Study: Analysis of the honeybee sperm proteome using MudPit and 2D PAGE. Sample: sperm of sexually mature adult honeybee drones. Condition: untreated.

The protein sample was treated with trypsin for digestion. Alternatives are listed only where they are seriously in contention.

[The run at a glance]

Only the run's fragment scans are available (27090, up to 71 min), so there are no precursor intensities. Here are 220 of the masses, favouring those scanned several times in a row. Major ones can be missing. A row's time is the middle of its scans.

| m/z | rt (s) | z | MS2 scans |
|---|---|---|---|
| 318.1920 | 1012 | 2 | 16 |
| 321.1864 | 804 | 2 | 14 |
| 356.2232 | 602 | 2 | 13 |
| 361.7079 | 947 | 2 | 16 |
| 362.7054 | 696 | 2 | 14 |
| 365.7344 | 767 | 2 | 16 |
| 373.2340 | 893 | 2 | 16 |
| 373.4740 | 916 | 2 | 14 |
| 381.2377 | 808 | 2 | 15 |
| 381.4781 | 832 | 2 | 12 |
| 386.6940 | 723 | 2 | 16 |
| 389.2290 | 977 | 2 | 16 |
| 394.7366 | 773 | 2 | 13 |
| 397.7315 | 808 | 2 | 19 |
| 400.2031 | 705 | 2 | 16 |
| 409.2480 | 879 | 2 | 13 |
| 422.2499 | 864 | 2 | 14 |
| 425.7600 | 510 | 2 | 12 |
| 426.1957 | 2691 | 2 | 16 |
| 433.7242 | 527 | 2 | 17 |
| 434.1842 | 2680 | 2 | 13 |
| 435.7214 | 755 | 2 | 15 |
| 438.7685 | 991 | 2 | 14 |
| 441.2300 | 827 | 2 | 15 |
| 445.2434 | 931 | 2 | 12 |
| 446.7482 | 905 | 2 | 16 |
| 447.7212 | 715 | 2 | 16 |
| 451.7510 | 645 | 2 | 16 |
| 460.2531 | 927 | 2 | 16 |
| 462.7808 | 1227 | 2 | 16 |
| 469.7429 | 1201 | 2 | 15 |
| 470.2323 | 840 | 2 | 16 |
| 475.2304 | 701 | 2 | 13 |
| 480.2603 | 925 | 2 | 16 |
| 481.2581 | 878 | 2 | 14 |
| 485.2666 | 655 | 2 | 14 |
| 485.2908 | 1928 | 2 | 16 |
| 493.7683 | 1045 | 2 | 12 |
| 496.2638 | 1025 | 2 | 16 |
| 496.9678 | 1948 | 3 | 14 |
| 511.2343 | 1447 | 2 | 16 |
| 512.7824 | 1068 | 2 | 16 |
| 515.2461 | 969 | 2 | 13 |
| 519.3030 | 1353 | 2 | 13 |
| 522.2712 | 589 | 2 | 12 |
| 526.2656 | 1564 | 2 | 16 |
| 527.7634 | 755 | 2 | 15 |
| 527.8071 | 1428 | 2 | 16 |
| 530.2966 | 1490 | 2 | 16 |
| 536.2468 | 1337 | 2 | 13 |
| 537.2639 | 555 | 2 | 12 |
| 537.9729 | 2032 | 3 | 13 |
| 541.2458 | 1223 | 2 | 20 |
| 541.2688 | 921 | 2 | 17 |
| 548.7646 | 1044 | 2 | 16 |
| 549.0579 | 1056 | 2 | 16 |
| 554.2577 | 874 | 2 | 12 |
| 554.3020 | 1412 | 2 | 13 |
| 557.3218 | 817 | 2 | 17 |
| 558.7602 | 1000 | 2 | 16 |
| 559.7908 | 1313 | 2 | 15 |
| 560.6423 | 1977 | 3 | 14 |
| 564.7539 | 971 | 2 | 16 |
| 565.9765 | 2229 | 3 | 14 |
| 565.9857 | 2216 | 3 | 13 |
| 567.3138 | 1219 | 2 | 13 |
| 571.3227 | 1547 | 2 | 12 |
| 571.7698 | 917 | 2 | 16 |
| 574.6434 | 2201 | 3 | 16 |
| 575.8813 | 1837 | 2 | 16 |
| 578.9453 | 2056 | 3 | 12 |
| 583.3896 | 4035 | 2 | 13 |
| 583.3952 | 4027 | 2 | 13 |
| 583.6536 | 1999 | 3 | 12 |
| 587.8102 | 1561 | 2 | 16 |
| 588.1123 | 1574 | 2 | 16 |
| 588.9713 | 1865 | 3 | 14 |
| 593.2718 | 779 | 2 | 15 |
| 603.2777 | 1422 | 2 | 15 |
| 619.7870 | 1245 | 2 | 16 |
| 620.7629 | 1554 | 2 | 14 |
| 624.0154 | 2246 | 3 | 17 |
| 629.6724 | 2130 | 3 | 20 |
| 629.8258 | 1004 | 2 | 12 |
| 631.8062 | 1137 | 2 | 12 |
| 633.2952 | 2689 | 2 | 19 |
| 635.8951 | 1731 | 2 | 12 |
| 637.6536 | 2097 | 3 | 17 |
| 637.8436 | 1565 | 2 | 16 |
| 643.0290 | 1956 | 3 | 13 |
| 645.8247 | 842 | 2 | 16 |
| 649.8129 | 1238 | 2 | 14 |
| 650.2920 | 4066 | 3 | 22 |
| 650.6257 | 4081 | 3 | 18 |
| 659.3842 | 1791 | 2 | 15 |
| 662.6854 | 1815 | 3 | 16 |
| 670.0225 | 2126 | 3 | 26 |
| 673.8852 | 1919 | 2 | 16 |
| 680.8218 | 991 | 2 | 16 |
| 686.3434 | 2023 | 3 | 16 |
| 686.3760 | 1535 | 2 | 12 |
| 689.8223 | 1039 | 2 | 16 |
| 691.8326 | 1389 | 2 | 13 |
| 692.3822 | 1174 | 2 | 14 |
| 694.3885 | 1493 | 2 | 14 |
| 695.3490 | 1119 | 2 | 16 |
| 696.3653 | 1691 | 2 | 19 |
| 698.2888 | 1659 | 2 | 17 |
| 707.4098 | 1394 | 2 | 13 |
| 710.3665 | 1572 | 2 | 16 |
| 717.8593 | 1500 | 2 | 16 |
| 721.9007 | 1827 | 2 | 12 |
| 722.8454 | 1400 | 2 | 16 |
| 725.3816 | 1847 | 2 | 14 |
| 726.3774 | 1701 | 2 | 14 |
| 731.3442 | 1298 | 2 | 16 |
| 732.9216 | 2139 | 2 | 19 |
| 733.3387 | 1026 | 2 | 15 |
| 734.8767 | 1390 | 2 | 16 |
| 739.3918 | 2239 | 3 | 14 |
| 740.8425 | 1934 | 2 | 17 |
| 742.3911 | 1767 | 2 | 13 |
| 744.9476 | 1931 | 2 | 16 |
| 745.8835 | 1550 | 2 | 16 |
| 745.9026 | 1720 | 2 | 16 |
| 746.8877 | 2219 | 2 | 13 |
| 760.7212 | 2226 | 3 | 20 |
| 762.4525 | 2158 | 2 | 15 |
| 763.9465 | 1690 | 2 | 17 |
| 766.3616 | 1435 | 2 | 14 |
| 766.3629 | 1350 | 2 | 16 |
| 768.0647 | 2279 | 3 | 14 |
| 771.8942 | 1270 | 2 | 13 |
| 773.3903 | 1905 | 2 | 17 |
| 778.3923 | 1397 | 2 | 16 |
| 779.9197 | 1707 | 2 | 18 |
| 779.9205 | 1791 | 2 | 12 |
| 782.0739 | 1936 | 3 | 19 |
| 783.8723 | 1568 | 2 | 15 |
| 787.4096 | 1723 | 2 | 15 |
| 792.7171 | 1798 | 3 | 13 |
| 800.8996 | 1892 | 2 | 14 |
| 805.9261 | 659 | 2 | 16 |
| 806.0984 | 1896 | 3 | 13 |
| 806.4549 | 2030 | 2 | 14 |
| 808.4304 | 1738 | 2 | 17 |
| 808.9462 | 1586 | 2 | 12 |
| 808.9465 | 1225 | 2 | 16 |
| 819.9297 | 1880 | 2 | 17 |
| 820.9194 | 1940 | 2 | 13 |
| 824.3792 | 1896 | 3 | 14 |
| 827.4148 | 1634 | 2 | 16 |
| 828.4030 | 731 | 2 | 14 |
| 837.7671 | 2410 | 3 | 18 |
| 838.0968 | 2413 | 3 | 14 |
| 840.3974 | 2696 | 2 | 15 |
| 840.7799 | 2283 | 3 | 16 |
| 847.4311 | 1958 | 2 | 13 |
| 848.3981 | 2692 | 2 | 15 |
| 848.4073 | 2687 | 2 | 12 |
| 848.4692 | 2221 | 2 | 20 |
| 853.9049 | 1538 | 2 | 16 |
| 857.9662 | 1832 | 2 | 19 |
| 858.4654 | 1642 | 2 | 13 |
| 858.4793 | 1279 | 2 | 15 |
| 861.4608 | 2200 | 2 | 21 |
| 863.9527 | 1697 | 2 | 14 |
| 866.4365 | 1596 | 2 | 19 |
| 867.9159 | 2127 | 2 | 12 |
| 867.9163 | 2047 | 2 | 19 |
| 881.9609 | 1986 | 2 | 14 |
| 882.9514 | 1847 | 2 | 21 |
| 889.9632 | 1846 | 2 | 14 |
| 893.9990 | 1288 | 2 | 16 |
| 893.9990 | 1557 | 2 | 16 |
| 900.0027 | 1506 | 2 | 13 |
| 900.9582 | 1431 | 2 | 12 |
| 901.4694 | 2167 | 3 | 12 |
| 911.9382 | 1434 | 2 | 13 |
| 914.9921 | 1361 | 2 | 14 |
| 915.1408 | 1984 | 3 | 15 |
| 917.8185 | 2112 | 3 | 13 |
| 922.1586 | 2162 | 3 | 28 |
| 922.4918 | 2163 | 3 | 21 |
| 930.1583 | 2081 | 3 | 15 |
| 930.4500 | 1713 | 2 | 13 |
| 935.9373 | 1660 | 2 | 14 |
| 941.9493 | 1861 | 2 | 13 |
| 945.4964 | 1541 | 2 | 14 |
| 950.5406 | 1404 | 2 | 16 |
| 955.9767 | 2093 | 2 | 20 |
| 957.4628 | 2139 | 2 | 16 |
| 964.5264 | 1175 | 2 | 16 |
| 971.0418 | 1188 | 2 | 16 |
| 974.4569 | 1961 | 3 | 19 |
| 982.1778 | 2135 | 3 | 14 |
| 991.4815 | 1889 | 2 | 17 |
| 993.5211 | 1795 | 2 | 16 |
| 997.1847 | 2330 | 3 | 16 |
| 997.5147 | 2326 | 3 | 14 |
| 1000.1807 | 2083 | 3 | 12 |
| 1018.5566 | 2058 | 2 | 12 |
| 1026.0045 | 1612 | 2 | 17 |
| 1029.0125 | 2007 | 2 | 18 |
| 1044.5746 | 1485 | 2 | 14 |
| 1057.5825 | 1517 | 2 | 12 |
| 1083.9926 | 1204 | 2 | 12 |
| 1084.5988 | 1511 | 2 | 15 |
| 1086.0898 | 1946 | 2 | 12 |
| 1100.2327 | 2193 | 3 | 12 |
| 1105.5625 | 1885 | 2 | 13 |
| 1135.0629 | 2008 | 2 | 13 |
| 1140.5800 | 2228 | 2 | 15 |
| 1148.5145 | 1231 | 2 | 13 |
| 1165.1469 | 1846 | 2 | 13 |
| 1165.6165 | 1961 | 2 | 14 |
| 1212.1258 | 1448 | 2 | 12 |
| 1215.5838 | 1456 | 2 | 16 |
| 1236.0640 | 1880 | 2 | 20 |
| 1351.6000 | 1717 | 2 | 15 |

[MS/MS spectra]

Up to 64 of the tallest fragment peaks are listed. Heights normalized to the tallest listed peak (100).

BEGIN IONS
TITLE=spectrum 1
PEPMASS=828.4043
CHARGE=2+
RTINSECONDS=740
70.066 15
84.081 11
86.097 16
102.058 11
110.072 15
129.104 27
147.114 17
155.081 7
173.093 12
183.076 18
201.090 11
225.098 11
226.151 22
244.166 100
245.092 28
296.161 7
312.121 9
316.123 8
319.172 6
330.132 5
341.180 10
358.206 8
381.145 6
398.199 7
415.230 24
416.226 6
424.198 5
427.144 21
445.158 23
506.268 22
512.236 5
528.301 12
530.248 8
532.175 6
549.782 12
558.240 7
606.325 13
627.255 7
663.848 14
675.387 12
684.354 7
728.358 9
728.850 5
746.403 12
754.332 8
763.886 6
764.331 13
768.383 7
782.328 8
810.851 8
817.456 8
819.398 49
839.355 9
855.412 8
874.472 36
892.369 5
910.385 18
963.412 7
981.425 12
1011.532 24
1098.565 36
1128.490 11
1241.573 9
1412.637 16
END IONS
Peak annotations:
  147.11 y1
  244.17 y2
  358.21 y3
  415.23 y4
  528.30 y5
  675.39 y6
  746.40 y7
  817.46 y8
  874.47 y9
  1011.53 y10
  506.27 y10^2
  1098.57 y11
  549.78 y11^2
  606.33 y12^2
  663.85 y13^2
  728.36 y14^2
  763.89 y15^2
  201.09 b2
  330.13 b3
  445.16 b4
  558.24 b5
  782.33 b7
  839.36 b8
  910.39 b9
  981.43 b10
  1128.49 b11
  1241.57 b12
  1412.64 b14
  129.10 y1-H2O
  226.15 y2-H2O
  341.18 y3-NH3
  398.20 y4-NH3
  183.08 b2-H2O
  312.12 b3-H2O
  427.14 b4-H2O
  627.26 b6-H2O
  764.33 b7-H2O
  892.37 b9-H2O
  963.41 b10-H2O
  102.06 a1
  173.09 a2
  530.25 a5
  754.33 a7
  819.40 precursor-H2O^2
  225.10 int. SH
  70.07 imm(P)
  84.08 imm(K-NH3)
  86.10 imm(L/I)
  110.07 imm(H)
  416.23 y4 iso1
  728.85 y14^2 iso1
Suggested sequence: EAEDISHGAAFLGNPK (confident)
From: L-lactate dehydrogenase A-like 6A (411189, A0A7M7R5B5)

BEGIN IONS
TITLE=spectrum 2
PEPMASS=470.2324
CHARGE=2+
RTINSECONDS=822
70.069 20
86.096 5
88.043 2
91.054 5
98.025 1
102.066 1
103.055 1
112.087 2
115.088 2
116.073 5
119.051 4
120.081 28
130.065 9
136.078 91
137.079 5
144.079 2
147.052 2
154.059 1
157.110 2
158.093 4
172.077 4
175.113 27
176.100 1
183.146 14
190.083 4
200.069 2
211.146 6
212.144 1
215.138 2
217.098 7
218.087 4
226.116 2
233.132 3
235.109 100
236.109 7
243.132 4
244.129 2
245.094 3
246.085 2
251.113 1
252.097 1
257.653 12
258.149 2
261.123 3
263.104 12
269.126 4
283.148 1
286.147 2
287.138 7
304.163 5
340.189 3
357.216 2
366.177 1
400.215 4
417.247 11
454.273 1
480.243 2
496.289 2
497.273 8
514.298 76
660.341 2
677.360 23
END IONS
Peak annotations:
  304.16 y2
  417.25 y3
  514.30 y4
  257.65 y4^2
  677.36 y5
  263.10 b2
  157.11 y1-H2O
  158.09 y1-NH3
  286.15 y2-H2O
  287.14 y2-NH3
  400.22 y3-NH3
  496.29 y4-H2O
  497.27 y4-NH3
  660.34 y5-NH3
  245.09 b2-H2O
  235.11 a2
  183.15 int. PL-CO
  211.15 int. PL
  215.14 int. LE-CO
  233.13 int. YP-CO
  243.13 int. LE
  261.12 int. YP
  340.19 int. PLE
  86.10 imm(L/I)
  112.09 imm(R-NH3)
  120.08 imm(F)
  136.08 imm(Y)
  137.08 imm(Y) iso1
  236.11 a2 iso1
Suggested sequence: DFYPLER (confident)
From: Venom acid phosphatase Acph-1 (Q5BLY5)

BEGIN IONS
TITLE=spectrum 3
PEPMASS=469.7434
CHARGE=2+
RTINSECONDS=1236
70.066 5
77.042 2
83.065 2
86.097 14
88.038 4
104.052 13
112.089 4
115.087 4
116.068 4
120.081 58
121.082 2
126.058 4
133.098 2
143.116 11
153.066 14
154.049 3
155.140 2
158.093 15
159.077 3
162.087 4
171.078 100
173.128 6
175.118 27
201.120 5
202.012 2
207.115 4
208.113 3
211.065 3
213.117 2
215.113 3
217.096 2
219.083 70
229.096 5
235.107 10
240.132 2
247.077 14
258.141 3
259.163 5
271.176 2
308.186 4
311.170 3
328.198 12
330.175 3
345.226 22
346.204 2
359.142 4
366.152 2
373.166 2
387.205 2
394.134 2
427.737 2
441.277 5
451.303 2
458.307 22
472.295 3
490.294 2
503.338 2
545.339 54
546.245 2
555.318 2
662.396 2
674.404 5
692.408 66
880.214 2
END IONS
Peak annotations:
  175.12 y1
  345.23 y3
  458.31 y4
  545.34 y5
  692.41 y6
  247.08 b2
  158.09 y1-NH3
  271.18 y2-NH3
  328.20 y3-NH3
  441.28 y4-NH3
  674.40 y6-H2O
  88.04 a1
  219.08 a2
  173.13 int. SL-CO
  201.12 int. SL
  207.12 int. FS-CO
  217.10 int. FS-H2O
  235.11 int. FS
  240.13 int. SLG-H2O
  258.14 int. SLG
  366.15 int. MFS
  86.10 imm(L/I)
  104.05 imm(M)
  112.09 imm(R-NH3)
  120.08 imm(F)
  121.08 imm(F) iso1
Suggested sequence: DMFSLGIR (confident)
From: Multiple inositol polyphosphate phosphatase 1 (LOC724619, A0A7M7MSW0)

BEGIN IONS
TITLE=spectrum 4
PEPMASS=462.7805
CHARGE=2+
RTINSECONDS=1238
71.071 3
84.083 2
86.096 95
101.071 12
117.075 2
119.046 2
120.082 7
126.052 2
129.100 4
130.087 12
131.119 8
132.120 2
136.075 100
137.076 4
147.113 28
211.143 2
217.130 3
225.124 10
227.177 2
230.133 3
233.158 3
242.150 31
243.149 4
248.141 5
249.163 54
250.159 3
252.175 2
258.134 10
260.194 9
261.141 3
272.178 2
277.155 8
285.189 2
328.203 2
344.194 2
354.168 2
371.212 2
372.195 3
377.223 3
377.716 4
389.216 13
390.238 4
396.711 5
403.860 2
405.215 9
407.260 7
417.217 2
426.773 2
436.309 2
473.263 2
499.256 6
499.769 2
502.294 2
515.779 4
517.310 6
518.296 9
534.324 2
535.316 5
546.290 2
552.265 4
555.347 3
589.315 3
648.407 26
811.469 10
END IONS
Peak annotations:
  147.11 y1
  260.19 y2
  407.26 y3
  535.32 y4
  648.41 y5
  811.47 y6
  277.16 b2
  390.24 b3
  518.30 b4
  129.10 y1-H2O
  130.09 y1-NH3
  517.31 y4-H2O
  249.16 a2
  242.15 int. LQ
  389.22 int. LQF
  405.22 int. YLQ
  502.29 int. LQFI
  84.08 imm(K-NH3)
  86.10 imm(L/I)
  101.07 imm(Q)
  120.08 imm(F)
  136.08 imm(Y)
  137.08 imm(Y) iso1
  243.15 int. LQ iso1
Suggested sequence: LYLQFIK (confident)
From: Enolase (LOC552678, A0A7M7SRI2)

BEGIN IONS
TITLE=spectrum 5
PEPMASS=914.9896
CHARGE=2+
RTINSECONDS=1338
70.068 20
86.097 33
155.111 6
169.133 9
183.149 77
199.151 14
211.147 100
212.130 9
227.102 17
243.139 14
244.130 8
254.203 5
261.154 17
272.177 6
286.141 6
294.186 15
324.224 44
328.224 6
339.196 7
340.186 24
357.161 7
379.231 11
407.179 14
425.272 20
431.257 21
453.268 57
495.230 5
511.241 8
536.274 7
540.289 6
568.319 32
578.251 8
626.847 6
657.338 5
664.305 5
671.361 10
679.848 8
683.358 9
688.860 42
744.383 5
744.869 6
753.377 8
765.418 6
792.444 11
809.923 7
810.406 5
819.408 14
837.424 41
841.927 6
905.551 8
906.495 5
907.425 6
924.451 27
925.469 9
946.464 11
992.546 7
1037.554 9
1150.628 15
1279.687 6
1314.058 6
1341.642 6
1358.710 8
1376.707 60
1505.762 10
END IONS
Peak annotations:
  261.15 y2
  431.26 y4
  568.32 y5
  683.36 y6
  837.42 y8
  924.45 y9
  1037.55 y10
  1150.63 y11
  1279.69 y12
  1376.71 y13
  688.86 y13^2
  1505.76 y14
  753.38 y14^2
  809.92 y15^2
  211.15 b2
  324.22 b3
  453.27 b4
  792.44 b7
  905.55 b8
  992.55 b9
  841.93 b16^2
  244.13 y2-NH3
  819.41 y8-H2O
  907.43 y9-NH3
  1358.71 y13-H2O
  679.85 y13-H2O^2
  744.38 y14-H2O^2
  744.87 y14-NH3^2
  183.15 a2
  425.27 a4
  906.50 precursor-NH3^2
  227.10 int. EP
  340.19 int. IEP
  70.07 imm(P)
  86.10 imm(L/I)
  925.47 y9 iso1
Suggested sequence: PIIEPEILSPGDHGINK (confident)
From: Fructose-bisphosphate aldolase (LOC725455, A0A7M7MTN4)

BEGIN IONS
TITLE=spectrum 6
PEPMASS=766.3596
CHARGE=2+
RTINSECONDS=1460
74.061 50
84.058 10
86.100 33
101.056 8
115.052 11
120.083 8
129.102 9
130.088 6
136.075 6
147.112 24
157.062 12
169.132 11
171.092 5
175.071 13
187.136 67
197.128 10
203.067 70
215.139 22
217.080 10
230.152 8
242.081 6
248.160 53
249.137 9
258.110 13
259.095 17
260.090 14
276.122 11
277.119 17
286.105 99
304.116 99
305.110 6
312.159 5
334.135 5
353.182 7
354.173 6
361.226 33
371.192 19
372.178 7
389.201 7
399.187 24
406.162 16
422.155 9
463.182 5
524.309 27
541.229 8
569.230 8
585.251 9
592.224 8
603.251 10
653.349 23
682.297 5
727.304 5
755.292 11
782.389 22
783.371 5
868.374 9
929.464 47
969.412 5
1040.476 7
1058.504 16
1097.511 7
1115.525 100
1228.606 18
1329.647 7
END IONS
Peak annotations:
  147.11 y1
  248.16 y2
  524.31 y4
  653.35 y5
  782.39 y6
  929.46 y7
  1058.50 y8
  1115.53 y9
  1228.61 y10
  1329.65 y11
  203.07 b2
  304.12 b3
  603.25 b6
  129.10 y1-H2O
  130.09 y1-NH3
  230.15 y2-H2O
  1040.48 y8-H2O
  1097.51 y9-H2O
  286.11 b3-H2O
  399.19 b4-H2O
  585.25 b6-H2O
  175.07 a2
  276.12 a3
  197.13 int. TL-H2O
  215.14 int. TL
  217.08 int. DT
  259.10 int. EE
  277.12 int. EF
  334.14 int. GEF
  406.16 int. EFE
  422.16 int. EEY
  463.18 int. GEFE
  569.23 int. FEEY
  74.06 imm(T)
  120.08 imm(F)
  136.08 imm(Y)
Suggested sequence: SDTLGEFEEYITK (confident)
From: Ornithine aminotransferase, mitochondrial (410582, A0A7M7IW91)

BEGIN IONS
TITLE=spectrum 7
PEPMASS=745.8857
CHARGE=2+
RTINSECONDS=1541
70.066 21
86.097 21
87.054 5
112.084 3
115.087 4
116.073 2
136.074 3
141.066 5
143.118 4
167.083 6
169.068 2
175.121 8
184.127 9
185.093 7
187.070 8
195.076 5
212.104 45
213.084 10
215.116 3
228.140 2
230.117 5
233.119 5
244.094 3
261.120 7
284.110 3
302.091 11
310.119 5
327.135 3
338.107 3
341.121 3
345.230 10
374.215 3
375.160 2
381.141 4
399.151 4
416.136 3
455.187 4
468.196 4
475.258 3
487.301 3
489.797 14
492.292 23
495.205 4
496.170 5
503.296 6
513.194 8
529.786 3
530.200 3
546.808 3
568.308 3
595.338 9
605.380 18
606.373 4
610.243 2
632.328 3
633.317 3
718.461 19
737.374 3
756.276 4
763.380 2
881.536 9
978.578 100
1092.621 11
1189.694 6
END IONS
Peak annotations:
  175.12 y1
  345.23 y3
  492.29 y4
  605.38 y5
  718.46 y6
  881.54 y7
  978.58 y8
  489.80 y8^2
  1092.62 y9
  546.81 y9^2
  1189.69 y10
  595.34 y10^2
  187.07 b2
  302.09 b3
  399.15 b4
  513.19 b5
  610.24 b6
  475.26 y4-NH3
  381.14 b4-H2O
  496.17 b5-NH3
  756.28 b7-NH3
  737.37 precursor-NH3^2
  185.09 int. DP-CO
  212.10 int. PN
  213.08 int. DP
  261.12 int. PY
  327.14 int. DPN
  375.16 int. NPY
  70.07 imm(P)
  86.10 imm(L/I)
  87.05 imm(N)
  136.07 imm(Y)
  606.37 y5 iso1
Suggested sequence: ADDPNPYLLFGIR (confident)
From: Multiple inositol polyphosphate phosphatase 1 (100578307, A0A7M7G9X0)

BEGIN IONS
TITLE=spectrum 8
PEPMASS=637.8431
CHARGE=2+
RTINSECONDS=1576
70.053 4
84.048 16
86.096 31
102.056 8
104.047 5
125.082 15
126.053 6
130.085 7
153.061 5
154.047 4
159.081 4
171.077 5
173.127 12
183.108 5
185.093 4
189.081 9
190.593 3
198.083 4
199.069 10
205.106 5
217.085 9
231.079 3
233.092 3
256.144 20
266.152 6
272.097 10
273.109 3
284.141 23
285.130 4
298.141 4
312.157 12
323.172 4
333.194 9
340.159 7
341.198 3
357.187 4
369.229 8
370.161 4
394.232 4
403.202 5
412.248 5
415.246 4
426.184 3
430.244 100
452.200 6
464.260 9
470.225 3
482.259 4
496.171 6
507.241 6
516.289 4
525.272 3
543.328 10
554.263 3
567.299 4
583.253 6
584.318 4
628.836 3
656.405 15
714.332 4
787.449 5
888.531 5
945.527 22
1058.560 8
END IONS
Peak annotations:
  333.19 y2
  430.24 y3
  543.33 y4
  656.41 y5
  787.45 y6
  394.23 y6^2
  888.53 y7
  945.53 y8
  217.09 b2
  130.09 y1-NH3
  464.26 y8-H2O^2
  199.07 b2-H2O
  312.16 b3-H2O
  470.23 b5-H2O
  714.33 b7-H2O
  102.06 a1
  189.08 a2
  628.84 precursor-H2O^2
  159.08 int. GT
  205.11 int. TM-CO
  233.09 int. TM
  256.14 int. PW-CO
  284.14 int. PW
  403.20 int. LGTM
  86.10 imm(L/I)
Suggested sequence: ESLGTMLLPWK (confident)
From: Uncharacterized protein LOC107964304 (107964304, A0A7M7M462)

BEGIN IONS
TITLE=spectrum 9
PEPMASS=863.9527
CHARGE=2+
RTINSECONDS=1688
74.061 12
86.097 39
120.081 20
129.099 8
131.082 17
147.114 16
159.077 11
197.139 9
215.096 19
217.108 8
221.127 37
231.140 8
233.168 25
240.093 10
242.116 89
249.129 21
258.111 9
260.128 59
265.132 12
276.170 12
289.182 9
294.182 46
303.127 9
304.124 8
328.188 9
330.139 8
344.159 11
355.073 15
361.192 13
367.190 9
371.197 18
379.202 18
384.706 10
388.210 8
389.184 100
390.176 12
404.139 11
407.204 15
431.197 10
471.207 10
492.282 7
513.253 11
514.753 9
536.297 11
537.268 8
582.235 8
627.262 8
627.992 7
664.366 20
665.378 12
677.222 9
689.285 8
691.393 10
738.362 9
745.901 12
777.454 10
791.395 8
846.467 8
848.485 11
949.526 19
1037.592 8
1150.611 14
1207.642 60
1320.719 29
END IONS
Peak annotations:
  147.11 y1
  294.18 y2
  536.30 y4
  664.37 y5
  777.45 y6
  848.49 y7
  949.53 y8
  1150.61 y10
  1207.64 y11
  1320.72 y12
  159.08 b2
  260.13 b3
  407.20 b4
  129.10 y1-H2O
  276.17 y2-H2O
  242.12 b3-H2O
  389.18 b4-H2O
  131.08 a2
  379.20 a4
  258.11 int. QE
  303.13 int. NST
  371.20 int. IQE
  74.06 imm(T)
  86.10 imm(L/I)
  120.08 imm(F)
  665.38 y5 iso1
Suggested sequence: SATFIGNSTAIQELFK (confident)
From: Tubulin beta chain (LOC410559, A0A7M7MTG4)

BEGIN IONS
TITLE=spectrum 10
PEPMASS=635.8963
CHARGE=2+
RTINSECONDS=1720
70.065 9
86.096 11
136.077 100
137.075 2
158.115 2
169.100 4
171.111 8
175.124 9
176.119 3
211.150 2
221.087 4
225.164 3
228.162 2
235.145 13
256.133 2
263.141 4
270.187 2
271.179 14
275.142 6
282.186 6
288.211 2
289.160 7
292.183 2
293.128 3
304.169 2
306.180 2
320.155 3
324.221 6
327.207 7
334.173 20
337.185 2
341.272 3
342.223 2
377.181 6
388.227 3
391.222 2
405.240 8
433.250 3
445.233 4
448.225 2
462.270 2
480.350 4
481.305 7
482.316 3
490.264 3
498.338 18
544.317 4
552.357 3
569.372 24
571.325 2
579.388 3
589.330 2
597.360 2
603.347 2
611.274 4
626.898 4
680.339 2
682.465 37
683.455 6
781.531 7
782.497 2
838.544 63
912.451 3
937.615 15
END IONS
Peak annotations:
  175.12 y1
  288.21 y2
  498.34 y4
  569.37 y5
  682.47 y6
  781.53 y7
  838.54 y8
  937.62 y9
  171.11 b2
  334.17 b3
  433.25 b4
  490.26 b5
  589.33 b6
  270.19 y2-H2O
  271.18 y2-NH3
  481.31 y4-NH3
  552.36 y5-NH3
  571.33 b6-H2O
  306.18 a3
  462.27 a5
  626.90 precursor-H2O^2
  169.10 int. AP
  221.09 int. GY
  235.15 int. YV-CO
  263.14 int. YV
  320.16 int. GYV
  324.22 int. PLL
  377.18 int. GYVG
  70.07 imm(P)
  86.10 imm(L/I)
  136.08 imm(Y)
  482.32 y4-NH3 iso1
Suggested sequence: LGYVGVLAPLLR (confident)
From: Amine oxidase (LOC725007, A0A7M7IS24)

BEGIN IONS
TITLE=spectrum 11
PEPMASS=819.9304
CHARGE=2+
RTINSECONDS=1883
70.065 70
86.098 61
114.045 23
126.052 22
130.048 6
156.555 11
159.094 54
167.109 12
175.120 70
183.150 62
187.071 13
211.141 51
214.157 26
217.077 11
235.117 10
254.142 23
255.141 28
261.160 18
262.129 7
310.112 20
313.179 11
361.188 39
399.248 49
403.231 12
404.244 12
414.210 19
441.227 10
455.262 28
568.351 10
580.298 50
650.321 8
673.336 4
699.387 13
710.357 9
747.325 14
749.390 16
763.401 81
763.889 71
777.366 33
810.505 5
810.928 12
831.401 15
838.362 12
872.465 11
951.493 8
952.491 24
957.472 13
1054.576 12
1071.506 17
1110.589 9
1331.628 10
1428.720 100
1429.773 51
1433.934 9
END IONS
Peak annotations:
  175.12 y1
  580.30 y4
  957.47 y7
  1071.51 y8
  1331.63 y10
  1428.72 y11
  763.40 y12^2
  211.14 b2
  568.35 b5
  399.25 y3-H2O
  183.15 a2
  810.93 precursor-H2O^2
  261.16 int. LF
  455.26 int. PPLF
  70.07 imm(P)
  86.10 imm(L/I)
Suggested sequence: LPPLFNFTEYELR (confident)
From: Glycogen synthase kinase-3 beta isoform X2 (LOC408976, A0A7M7MNZ7)

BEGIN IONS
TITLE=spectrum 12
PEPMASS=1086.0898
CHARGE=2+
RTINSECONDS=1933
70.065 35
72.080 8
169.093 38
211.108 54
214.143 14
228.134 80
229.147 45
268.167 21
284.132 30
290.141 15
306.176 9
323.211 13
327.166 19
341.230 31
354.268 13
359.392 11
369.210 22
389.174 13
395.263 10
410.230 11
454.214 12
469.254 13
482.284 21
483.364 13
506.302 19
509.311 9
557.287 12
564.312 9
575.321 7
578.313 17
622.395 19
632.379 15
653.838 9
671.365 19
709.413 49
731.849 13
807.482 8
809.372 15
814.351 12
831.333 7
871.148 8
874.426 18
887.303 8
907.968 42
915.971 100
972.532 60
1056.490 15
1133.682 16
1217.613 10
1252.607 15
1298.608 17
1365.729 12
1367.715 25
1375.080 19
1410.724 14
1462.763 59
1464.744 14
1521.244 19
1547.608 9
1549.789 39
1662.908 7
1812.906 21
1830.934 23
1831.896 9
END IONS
Peak annotations:
  632.38 y5
  1365.73 y12
  1462.76 y13
  1549.79 y14
  1662.91 y15
  1830.93 y17
  915.97 y17^2
  972.53 y18^2
  228.13 b2
  341.23 b3
  509.31 b5
  622.40 b6
  709.41 b7
  1812.91 y17-H2O
  211.11 b2-NH3
  323.21 b3-H2O
  369.21 int. PALS
  389.17 int. ETGT
  395.26 int. LPAL
  70.07 imm(P)
  72.08 imm(V)
Suggested sequence: VQLPALSPTMETGTIVSWLK (fairly confident)
From: Acetyltransferase component of pyruvate dehydrogenase complex (LOC100576646, A0A7M7MQF4)

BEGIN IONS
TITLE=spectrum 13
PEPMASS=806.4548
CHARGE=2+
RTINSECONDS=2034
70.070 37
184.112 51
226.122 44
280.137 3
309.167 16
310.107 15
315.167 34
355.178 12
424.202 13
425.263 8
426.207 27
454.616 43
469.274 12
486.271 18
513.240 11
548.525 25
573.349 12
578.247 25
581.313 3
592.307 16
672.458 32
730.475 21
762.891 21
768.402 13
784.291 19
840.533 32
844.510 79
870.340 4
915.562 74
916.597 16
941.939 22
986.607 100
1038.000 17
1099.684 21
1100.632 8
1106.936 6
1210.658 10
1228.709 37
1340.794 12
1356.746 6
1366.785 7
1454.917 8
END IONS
Peak annotations:
  672.46 y6
  844.51 y8
  915.56 y9
  986.61 y10
  1099.68 y11
  1228.71 y12
  1356.75 y13
  513.24 b5
  768.40 b8
  315.17 int. AAAT
Suggested sequence: ASPQEIAAATVTALLR (fairly confident)
From: Fructose-bisphosphate aldolase (LOC550785, A0A7M7R9E8)

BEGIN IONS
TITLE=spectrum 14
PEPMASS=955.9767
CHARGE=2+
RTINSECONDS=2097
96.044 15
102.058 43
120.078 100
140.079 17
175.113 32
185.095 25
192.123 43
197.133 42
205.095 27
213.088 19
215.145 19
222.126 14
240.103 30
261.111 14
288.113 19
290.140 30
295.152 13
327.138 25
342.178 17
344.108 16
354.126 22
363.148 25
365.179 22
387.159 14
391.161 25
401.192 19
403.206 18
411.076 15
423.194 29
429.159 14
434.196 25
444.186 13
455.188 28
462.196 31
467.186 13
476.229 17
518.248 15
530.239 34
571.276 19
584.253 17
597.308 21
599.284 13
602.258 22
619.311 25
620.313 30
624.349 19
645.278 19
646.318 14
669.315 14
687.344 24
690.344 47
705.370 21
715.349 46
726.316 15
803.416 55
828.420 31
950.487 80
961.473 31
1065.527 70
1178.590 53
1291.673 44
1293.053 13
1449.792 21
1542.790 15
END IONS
Peak annotations:
  175.11 y1
  290.14 y2
  518.25 y4
  619.31 y5
  690.34 y6
  803.42 y7
  950.49 y8
  1065.53 y9
  1178.59 y10
  1291.67 y11
  646.32 y11^2
  1449.79 y13
  462.20 b5
  961.47 b10
  444.19 b5-H2O
  602.26 b7-H2O
  715.35 b8-H2O
  828.42 b9-H2O
  434.20 a5
  205.10 int. FG
  288.11 int. EGT
  391.16 int. FGEG
  120.08 imm(F)
Suggested sequence: GAFGEGTLLDFIATDIDR (confident)
From: Phosphotransferase (LOC551005, A0A7M7LLV0)

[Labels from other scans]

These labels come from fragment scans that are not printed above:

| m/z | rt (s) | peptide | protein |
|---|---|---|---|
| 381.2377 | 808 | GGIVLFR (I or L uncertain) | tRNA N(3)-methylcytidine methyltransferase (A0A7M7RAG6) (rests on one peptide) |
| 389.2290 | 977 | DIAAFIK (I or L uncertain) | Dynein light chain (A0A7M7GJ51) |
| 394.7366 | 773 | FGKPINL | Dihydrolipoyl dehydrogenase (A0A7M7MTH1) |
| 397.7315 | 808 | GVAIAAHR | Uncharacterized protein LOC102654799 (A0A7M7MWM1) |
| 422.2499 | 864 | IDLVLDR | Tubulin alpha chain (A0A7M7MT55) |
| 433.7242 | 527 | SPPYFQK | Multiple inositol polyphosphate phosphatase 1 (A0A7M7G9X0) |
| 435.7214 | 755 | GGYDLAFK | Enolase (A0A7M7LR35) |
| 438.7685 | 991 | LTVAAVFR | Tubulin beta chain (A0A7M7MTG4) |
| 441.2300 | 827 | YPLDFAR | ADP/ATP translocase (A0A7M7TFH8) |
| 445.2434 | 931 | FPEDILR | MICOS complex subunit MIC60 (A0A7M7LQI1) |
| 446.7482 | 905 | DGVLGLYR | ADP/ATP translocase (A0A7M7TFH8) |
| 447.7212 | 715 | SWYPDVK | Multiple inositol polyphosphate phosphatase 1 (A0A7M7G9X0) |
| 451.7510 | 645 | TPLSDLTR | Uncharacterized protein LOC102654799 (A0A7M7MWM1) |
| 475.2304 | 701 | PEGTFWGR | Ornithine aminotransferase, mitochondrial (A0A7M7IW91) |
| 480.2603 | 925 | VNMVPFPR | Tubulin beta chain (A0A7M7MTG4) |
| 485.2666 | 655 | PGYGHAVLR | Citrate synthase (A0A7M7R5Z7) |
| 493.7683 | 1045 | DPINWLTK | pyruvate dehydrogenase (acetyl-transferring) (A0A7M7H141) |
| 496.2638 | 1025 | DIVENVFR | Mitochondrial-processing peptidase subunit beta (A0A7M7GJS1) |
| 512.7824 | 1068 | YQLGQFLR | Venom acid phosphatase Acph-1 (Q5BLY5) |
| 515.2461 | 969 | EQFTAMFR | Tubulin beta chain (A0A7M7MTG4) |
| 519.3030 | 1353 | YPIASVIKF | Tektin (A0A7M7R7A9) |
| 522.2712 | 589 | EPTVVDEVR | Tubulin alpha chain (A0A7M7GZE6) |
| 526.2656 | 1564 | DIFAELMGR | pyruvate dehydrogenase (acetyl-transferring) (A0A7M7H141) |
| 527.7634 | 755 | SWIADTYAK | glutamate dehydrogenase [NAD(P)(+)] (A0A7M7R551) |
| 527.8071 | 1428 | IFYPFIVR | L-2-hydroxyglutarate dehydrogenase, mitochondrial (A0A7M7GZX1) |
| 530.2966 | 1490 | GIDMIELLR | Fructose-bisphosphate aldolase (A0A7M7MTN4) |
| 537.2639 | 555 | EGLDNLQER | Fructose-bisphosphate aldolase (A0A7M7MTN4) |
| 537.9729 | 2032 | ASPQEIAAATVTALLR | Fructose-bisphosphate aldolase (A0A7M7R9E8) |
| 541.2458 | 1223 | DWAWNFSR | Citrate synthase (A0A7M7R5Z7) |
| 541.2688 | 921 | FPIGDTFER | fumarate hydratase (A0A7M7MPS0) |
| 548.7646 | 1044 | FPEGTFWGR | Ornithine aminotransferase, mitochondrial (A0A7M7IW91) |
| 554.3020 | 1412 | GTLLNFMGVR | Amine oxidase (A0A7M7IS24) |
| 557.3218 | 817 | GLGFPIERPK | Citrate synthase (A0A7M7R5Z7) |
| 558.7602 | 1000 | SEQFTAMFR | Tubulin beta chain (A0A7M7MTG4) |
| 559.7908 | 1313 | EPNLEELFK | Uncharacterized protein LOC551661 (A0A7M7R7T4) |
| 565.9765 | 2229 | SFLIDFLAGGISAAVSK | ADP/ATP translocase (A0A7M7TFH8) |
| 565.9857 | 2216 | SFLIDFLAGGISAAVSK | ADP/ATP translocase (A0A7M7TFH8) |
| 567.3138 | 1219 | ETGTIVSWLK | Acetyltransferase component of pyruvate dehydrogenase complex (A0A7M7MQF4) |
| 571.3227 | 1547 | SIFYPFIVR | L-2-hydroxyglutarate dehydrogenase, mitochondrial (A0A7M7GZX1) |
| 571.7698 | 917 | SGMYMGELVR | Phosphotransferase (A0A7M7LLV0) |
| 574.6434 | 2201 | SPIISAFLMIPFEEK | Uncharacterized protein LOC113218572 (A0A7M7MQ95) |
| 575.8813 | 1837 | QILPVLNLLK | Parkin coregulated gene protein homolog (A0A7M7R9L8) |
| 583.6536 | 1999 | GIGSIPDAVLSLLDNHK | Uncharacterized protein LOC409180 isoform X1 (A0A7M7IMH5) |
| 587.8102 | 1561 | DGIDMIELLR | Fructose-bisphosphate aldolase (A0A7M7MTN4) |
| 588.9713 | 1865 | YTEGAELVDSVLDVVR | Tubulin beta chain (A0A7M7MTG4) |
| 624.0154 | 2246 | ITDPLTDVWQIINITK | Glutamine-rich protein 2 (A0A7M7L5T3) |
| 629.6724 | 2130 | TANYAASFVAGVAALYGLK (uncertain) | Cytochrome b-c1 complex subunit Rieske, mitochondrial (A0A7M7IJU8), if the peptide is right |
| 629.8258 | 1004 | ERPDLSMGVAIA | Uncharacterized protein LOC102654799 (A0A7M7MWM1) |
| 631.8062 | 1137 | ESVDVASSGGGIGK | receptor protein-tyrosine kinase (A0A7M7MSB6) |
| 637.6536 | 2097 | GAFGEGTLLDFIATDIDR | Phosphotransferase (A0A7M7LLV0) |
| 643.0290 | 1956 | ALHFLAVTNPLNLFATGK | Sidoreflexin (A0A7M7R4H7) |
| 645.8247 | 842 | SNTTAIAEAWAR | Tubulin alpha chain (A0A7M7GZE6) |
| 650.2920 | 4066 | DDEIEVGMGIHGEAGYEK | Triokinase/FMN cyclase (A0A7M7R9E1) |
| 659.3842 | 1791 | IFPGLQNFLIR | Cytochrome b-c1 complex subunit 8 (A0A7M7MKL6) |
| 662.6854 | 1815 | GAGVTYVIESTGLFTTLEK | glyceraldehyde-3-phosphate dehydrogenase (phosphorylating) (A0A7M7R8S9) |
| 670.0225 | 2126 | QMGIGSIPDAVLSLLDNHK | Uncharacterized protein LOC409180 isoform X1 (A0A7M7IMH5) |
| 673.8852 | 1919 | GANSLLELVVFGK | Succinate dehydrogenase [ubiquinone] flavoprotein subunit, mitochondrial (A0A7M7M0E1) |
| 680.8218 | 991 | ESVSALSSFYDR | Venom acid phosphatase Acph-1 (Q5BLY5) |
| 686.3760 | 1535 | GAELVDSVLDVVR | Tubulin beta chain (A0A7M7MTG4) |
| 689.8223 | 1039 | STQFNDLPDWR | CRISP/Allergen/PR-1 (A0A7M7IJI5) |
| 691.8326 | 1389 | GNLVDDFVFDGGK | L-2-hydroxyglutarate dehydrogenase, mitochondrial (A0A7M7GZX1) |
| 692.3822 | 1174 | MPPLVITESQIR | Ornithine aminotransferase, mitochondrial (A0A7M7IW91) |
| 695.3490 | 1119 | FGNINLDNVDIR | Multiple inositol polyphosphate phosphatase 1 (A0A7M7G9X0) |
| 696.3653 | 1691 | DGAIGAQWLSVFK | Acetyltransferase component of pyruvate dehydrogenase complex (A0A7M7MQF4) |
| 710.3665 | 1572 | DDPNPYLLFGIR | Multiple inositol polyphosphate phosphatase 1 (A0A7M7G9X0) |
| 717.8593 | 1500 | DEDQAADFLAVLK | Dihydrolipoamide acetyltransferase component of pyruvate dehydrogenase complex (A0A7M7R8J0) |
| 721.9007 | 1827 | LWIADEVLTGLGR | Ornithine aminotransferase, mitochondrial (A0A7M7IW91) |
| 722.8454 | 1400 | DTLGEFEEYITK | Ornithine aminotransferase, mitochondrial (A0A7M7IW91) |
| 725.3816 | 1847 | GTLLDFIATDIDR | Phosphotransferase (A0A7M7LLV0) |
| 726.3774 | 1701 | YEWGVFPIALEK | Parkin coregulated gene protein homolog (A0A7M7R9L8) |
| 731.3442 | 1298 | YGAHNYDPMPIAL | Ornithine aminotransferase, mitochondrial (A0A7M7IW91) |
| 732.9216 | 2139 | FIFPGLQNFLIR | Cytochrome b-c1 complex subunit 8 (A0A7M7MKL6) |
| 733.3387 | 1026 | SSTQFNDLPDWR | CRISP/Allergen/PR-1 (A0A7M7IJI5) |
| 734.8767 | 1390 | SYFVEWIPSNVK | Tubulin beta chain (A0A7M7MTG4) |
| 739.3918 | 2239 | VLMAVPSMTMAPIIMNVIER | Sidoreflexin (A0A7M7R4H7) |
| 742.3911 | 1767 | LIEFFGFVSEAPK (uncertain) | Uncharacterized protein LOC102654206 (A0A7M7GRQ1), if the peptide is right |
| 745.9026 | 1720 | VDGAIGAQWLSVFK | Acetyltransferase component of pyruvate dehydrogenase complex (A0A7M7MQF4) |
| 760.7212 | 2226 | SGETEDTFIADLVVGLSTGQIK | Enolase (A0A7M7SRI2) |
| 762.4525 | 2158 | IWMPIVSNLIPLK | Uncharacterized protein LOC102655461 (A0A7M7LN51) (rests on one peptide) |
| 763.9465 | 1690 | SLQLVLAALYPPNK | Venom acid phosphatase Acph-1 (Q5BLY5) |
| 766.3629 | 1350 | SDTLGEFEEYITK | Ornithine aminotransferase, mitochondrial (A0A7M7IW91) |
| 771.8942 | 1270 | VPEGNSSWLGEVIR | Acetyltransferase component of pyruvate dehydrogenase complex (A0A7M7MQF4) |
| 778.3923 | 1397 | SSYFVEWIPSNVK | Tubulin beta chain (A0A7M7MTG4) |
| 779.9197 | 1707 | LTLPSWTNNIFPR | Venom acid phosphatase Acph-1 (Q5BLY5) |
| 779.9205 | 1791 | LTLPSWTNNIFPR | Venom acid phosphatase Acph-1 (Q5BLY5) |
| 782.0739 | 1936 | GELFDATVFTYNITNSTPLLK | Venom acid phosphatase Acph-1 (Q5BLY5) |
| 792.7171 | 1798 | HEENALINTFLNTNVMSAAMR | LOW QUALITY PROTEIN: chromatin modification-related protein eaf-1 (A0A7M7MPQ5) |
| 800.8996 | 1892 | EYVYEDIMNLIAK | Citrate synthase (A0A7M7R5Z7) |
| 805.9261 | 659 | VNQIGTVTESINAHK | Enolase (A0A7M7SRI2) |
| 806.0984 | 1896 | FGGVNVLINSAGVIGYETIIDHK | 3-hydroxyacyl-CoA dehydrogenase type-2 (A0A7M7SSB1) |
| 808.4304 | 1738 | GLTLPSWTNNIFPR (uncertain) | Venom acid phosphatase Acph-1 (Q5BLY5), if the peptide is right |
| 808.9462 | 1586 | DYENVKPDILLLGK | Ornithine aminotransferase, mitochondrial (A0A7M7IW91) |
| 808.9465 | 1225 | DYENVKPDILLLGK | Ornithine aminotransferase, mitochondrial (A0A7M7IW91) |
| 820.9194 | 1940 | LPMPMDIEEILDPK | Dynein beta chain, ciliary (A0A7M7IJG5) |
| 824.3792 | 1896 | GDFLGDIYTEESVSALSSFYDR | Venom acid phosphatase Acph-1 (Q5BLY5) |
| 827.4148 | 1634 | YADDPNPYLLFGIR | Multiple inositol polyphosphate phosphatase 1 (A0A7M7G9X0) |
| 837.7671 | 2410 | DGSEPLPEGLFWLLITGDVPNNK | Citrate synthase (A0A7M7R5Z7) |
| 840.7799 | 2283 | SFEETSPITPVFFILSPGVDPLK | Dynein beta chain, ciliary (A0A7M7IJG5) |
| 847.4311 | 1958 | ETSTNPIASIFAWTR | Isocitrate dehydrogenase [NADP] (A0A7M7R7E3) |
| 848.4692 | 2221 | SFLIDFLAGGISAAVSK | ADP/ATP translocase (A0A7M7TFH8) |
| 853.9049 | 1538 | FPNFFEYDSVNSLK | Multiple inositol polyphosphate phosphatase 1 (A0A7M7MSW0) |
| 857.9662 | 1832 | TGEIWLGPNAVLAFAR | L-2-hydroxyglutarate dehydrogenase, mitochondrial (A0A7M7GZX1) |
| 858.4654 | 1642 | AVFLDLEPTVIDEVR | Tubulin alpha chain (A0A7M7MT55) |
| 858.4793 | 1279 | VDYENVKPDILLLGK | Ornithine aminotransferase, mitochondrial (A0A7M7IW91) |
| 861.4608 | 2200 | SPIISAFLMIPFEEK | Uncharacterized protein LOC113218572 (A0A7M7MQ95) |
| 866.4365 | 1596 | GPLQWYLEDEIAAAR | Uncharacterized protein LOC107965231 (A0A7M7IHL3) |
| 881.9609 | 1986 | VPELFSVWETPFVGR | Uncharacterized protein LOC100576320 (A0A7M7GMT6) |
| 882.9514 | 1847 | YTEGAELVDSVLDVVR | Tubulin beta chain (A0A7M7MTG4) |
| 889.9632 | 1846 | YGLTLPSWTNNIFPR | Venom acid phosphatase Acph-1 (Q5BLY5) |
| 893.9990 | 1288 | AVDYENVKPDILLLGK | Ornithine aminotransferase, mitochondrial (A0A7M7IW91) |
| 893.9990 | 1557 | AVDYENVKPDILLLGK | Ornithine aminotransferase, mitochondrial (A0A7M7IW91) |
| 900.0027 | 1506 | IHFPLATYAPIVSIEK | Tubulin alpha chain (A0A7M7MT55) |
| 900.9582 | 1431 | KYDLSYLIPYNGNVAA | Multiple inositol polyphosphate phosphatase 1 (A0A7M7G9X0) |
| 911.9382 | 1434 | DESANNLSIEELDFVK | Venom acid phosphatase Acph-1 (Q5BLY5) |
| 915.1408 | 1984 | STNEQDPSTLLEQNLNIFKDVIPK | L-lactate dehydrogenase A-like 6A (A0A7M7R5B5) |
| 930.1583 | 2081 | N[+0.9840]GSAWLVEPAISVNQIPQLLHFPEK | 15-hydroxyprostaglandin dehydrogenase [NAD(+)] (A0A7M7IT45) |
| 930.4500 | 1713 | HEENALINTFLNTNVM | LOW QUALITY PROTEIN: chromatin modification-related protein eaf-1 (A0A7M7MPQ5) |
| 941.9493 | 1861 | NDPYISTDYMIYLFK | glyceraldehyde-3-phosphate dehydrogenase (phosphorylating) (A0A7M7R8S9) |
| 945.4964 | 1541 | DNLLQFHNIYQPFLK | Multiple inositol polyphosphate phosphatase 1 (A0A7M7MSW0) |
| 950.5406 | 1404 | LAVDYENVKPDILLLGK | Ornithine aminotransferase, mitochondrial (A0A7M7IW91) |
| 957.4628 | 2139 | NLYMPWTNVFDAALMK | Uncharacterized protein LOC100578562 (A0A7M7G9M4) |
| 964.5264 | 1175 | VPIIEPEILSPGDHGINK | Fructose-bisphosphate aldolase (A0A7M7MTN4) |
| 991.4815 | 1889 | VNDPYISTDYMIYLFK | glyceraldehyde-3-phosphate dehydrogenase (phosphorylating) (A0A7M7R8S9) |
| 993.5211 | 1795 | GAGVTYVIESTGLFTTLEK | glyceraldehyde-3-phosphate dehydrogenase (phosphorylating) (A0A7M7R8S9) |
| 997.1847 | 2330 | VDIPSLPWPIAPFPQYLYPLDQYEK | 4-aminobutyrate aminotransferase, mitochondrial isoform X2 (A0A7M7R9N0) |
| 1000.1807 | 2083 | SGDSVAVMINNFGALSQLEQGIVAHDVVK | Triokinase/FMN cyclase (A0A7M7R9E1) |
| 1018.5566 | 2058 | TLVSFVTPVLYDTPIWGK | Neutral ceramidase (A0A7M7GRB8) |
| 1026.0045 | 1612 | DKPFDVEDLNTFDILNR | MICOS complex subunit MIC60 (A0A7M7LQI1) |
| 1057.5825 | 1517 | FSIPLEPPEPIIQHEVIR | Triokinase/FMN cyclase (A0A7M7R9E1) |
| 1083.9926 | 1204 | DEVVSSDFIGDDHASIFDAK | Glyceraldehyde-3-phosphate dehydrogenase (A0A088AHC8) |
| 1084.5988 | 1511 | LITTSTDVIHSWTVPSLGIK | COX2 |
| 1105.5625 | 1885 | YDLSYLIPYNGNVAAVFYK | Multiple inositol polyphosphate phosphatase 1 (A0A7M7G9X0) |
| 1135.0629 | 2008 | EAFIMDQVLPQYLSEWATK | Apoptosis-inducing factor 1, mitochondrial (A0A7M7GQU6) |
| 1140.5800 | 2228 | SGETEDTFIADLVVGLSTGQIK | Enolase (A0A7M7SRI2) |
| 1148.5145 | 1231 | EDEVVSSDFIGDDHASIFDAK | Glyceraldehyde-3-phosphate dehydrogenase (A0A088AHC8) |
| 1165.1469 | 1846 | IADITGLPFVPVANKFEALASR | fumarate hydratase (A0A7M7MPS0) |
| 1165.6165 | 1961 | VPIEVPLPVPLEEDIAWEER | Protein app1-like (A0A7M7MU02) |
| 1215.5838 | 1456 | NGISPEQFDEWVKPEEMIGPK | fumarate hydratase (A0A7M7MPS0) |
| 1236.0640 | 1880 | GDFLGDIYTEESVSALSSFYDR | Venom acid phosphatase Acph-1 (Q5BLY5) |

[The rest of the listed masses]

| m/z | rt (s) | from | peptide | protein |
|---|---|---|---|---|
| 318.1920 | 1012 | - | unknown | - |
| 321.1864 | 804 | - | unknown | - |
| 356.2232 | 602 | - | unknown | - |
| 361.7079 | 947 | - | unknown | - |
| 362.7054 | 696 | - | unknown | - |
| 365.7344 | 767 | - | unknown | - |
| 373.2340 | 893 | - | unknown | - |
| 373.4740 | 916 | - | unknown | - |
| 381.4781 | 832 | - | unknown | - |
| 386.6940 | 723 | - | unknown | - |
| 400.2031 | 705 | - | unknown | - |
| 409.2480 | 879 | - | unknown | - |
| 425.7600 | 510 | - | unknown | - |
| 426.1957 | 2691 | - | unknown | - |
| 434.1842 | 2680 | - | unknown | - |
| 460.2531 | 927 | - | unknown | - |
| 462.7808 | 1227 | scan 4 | LYLQFIK | Enolase (A0A7M7SRI2) |
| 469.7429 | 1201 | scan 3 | DMFSLGIR | Multiple inositol polyphosphate phosphatase 1 (A0A7M7MSW0) |
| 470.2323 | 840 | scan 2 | DFYPLER | Venom acid phosphatase Acph-1 (Q5BLY5) |
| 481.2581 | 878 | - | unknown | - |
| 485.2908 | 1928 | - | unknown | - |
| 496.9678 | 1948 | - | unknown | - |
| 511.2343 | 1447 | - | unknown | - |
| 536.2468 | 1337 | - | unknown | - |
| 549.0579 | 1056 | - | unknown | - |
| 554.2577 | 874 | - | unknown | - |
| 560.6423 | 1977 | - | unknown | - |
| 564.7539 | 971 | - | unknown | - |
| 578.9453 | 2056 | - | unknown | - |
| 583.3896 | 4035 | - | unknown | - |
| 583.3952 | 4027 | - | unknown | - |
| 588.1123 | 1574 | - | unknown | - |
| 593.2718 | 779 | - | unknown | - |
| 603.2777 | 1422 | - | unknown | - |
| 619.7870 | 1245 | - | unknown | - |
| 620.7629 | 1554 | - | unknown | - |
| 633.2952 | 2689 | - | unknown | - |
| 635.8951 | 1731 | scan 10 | LGYVGVLAPLLR | Amine oxidase (A0A7M7IS24) |
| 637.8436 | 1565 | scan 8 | ESLGTMLLPWK | Uncharacterized protein LOC107964304 (A0A7M7M462) |
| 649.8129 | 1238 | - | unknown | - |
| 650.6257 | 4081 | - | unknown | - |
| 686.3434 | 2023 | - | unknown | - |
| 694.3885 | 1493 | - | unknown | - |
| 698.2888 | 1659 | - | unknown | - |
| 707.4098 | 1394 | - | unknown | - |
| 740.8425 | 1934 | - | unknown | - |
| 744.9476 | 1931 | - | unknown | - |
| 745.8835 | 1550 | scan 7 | ADDPNPYLLFGIR | Multiple inositol polyphosphate phosphatase 1 (A0A7M7G9X0) |
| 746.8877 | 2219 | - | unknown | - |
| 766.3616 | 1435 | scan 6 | SDTLGEFEEYITK | Ornithine aminotransferase, mitochondrial (A0A7M7IW91) |
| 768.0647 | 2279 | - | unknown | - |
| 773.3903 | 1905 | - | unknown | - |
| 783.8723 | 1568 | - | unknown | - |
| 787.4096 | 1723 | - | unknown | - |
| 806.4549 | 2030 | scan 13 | ASPQEIAAATVTALLR | Fructose-bisphosphate aldolase (A0A7M7R9E8) |
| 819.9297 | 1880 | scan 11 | LPPLFNFTEYELR | Glycogen synthase kinase-3 beta isoform X2 (A0A7M7MNZ7) |
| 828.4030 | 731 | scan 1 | EAEDISHGAAFLGNPK | L-lactate dehydrogenase A-like 6A (A0A7M7R5B5) |
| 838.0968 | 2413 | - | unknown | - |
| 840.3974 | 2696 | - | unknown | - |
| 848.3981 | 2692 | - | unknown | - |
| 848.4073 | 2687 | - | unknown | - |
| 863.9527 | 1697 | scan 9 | SATFIGNSTAIQELFK | Tubulin beta chain (A0A7M7MTG4) |
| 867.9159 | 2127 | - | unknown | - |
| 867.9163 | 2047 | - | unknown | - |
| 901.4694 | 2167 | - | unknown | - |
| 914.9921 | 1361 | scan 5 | PIIEPEILSPGDHGINK | Fructose-bisphosphate aldolase (A0A7M7MTN4) |
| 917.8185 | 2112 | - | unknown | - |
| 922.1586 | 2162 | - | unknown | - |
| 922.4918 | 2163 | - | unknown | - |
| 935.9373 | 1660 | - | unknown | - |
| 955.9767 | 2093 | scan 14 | GAFGEGTLLDFIATDIDR | Phosphotransferase (A0A7M7LLV0) |
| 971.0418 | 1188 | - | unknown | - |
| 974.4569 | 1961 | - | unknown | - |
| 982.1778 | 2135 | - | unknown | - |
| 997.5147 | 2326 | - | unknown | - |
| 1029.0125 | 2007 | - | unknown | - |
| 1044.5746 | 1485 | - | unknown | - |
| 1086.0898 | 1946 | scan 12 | VQLPALSPTMETGTIVSWLK | Acetyltransferase component of pyruvate dehydrogenase complex (A0A7M7MQF4) |
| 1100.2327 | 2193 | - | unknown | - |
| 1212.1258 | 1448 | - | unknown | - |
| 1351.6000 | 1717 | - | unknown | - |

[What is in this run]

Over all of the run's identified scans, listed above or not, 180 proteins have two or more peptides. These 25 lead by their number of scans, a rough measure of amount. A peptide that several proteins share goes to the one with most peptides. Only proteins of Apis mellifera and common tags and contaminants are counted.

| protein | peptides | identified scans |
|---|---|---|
| Ornithine aminotransferase, mitochondrial (410582, A0A7M7IW91) | 82 | 747 |
| Tubulin beta chain (LOC410559, A0A7M7MTG4) | 75 | 689 |
| Venom acid phosphatase Acph-1 (Q5BLY5) | 69 | 648 |
| Multiple inositol polyphosphate phosphatase 1 (100578307, A0A7M7G9X0) | 57 | 387 |
| Enolase (LOC552678, A0A7M7SRI2) | 46 | 317 |
| Citrate synthase (410059, A0A7M7R5Z7) | 39 | 271 |
| Fructose-bisphosphate aldolase (LOC725455, A0A7M7MTN4) | 36 | 270 |
| Tubulin alpha chain (408388, A0A7M7GZE6) | 45 | 263 |
| L-2-hydroxyglutarate dehydrogenase, mitochondrial (410999, A0A7M7GZX1) | 38 | 218 |
| Acetyltransferase component of pyruvate dehydrogenase complex (LOC100576646, A0A7M7MQF4) | 17 | 192 |
| fumarate hydratase (LOC724321, A0A7M7MPS0) | 30 | 185 |
| Protein app1-like (LOC113219250, A0A7M7MU02) | 32 | 171 |
| Multiple inositol polyphosphate phosphatase 1 (LOC724619, A0A7M7MSW0) | 28 | 167 |
| Uncharacterized protein LOC726347 (LOC726347, A0A7M7MY95) | 37 | 161 |
| Tubulin alpha chain (LOC724291, A0A7M7MT55) | 20 | 161 |
| ADP/ATP translocase (551337, A0A7M7TFH8) | 19 | 159 |
| Phosphotransferase (LOC551005, A0A7M7LLV0) | 16 | 150 |
| Glyceraldehyde-3-phosphate dehydrogenase (410122, A0A088AHC8) | 23 | 147 |
| Triokinase/FMN cyclase (413697, A0A7M7R9E1) | 21 | 147 |
| MICOS complex subunit MIC60 (408548, A0A7M7LQI1) | 28 | 135 |
| Amine oxidase (LOC725007, A0A7M7IS24) | 20 | 135 |
| pyruvate dehydrogenase (acetyl-transferring) (LOC100578735, A0A7M7H141) | 21 | 129 |
| Pyruvate dehydrogenase E1 component subunit beta (LOC412522, A0A7M7RBA3) | 22 | 128 |
| L-lactate dehydrogenase A-like 6A (411189, A0A7M7R5B5) | 19 | 125 |
| Uncharacterized protein LOC409179 (409179, A0A7M7R3E7) | 33 | 124 |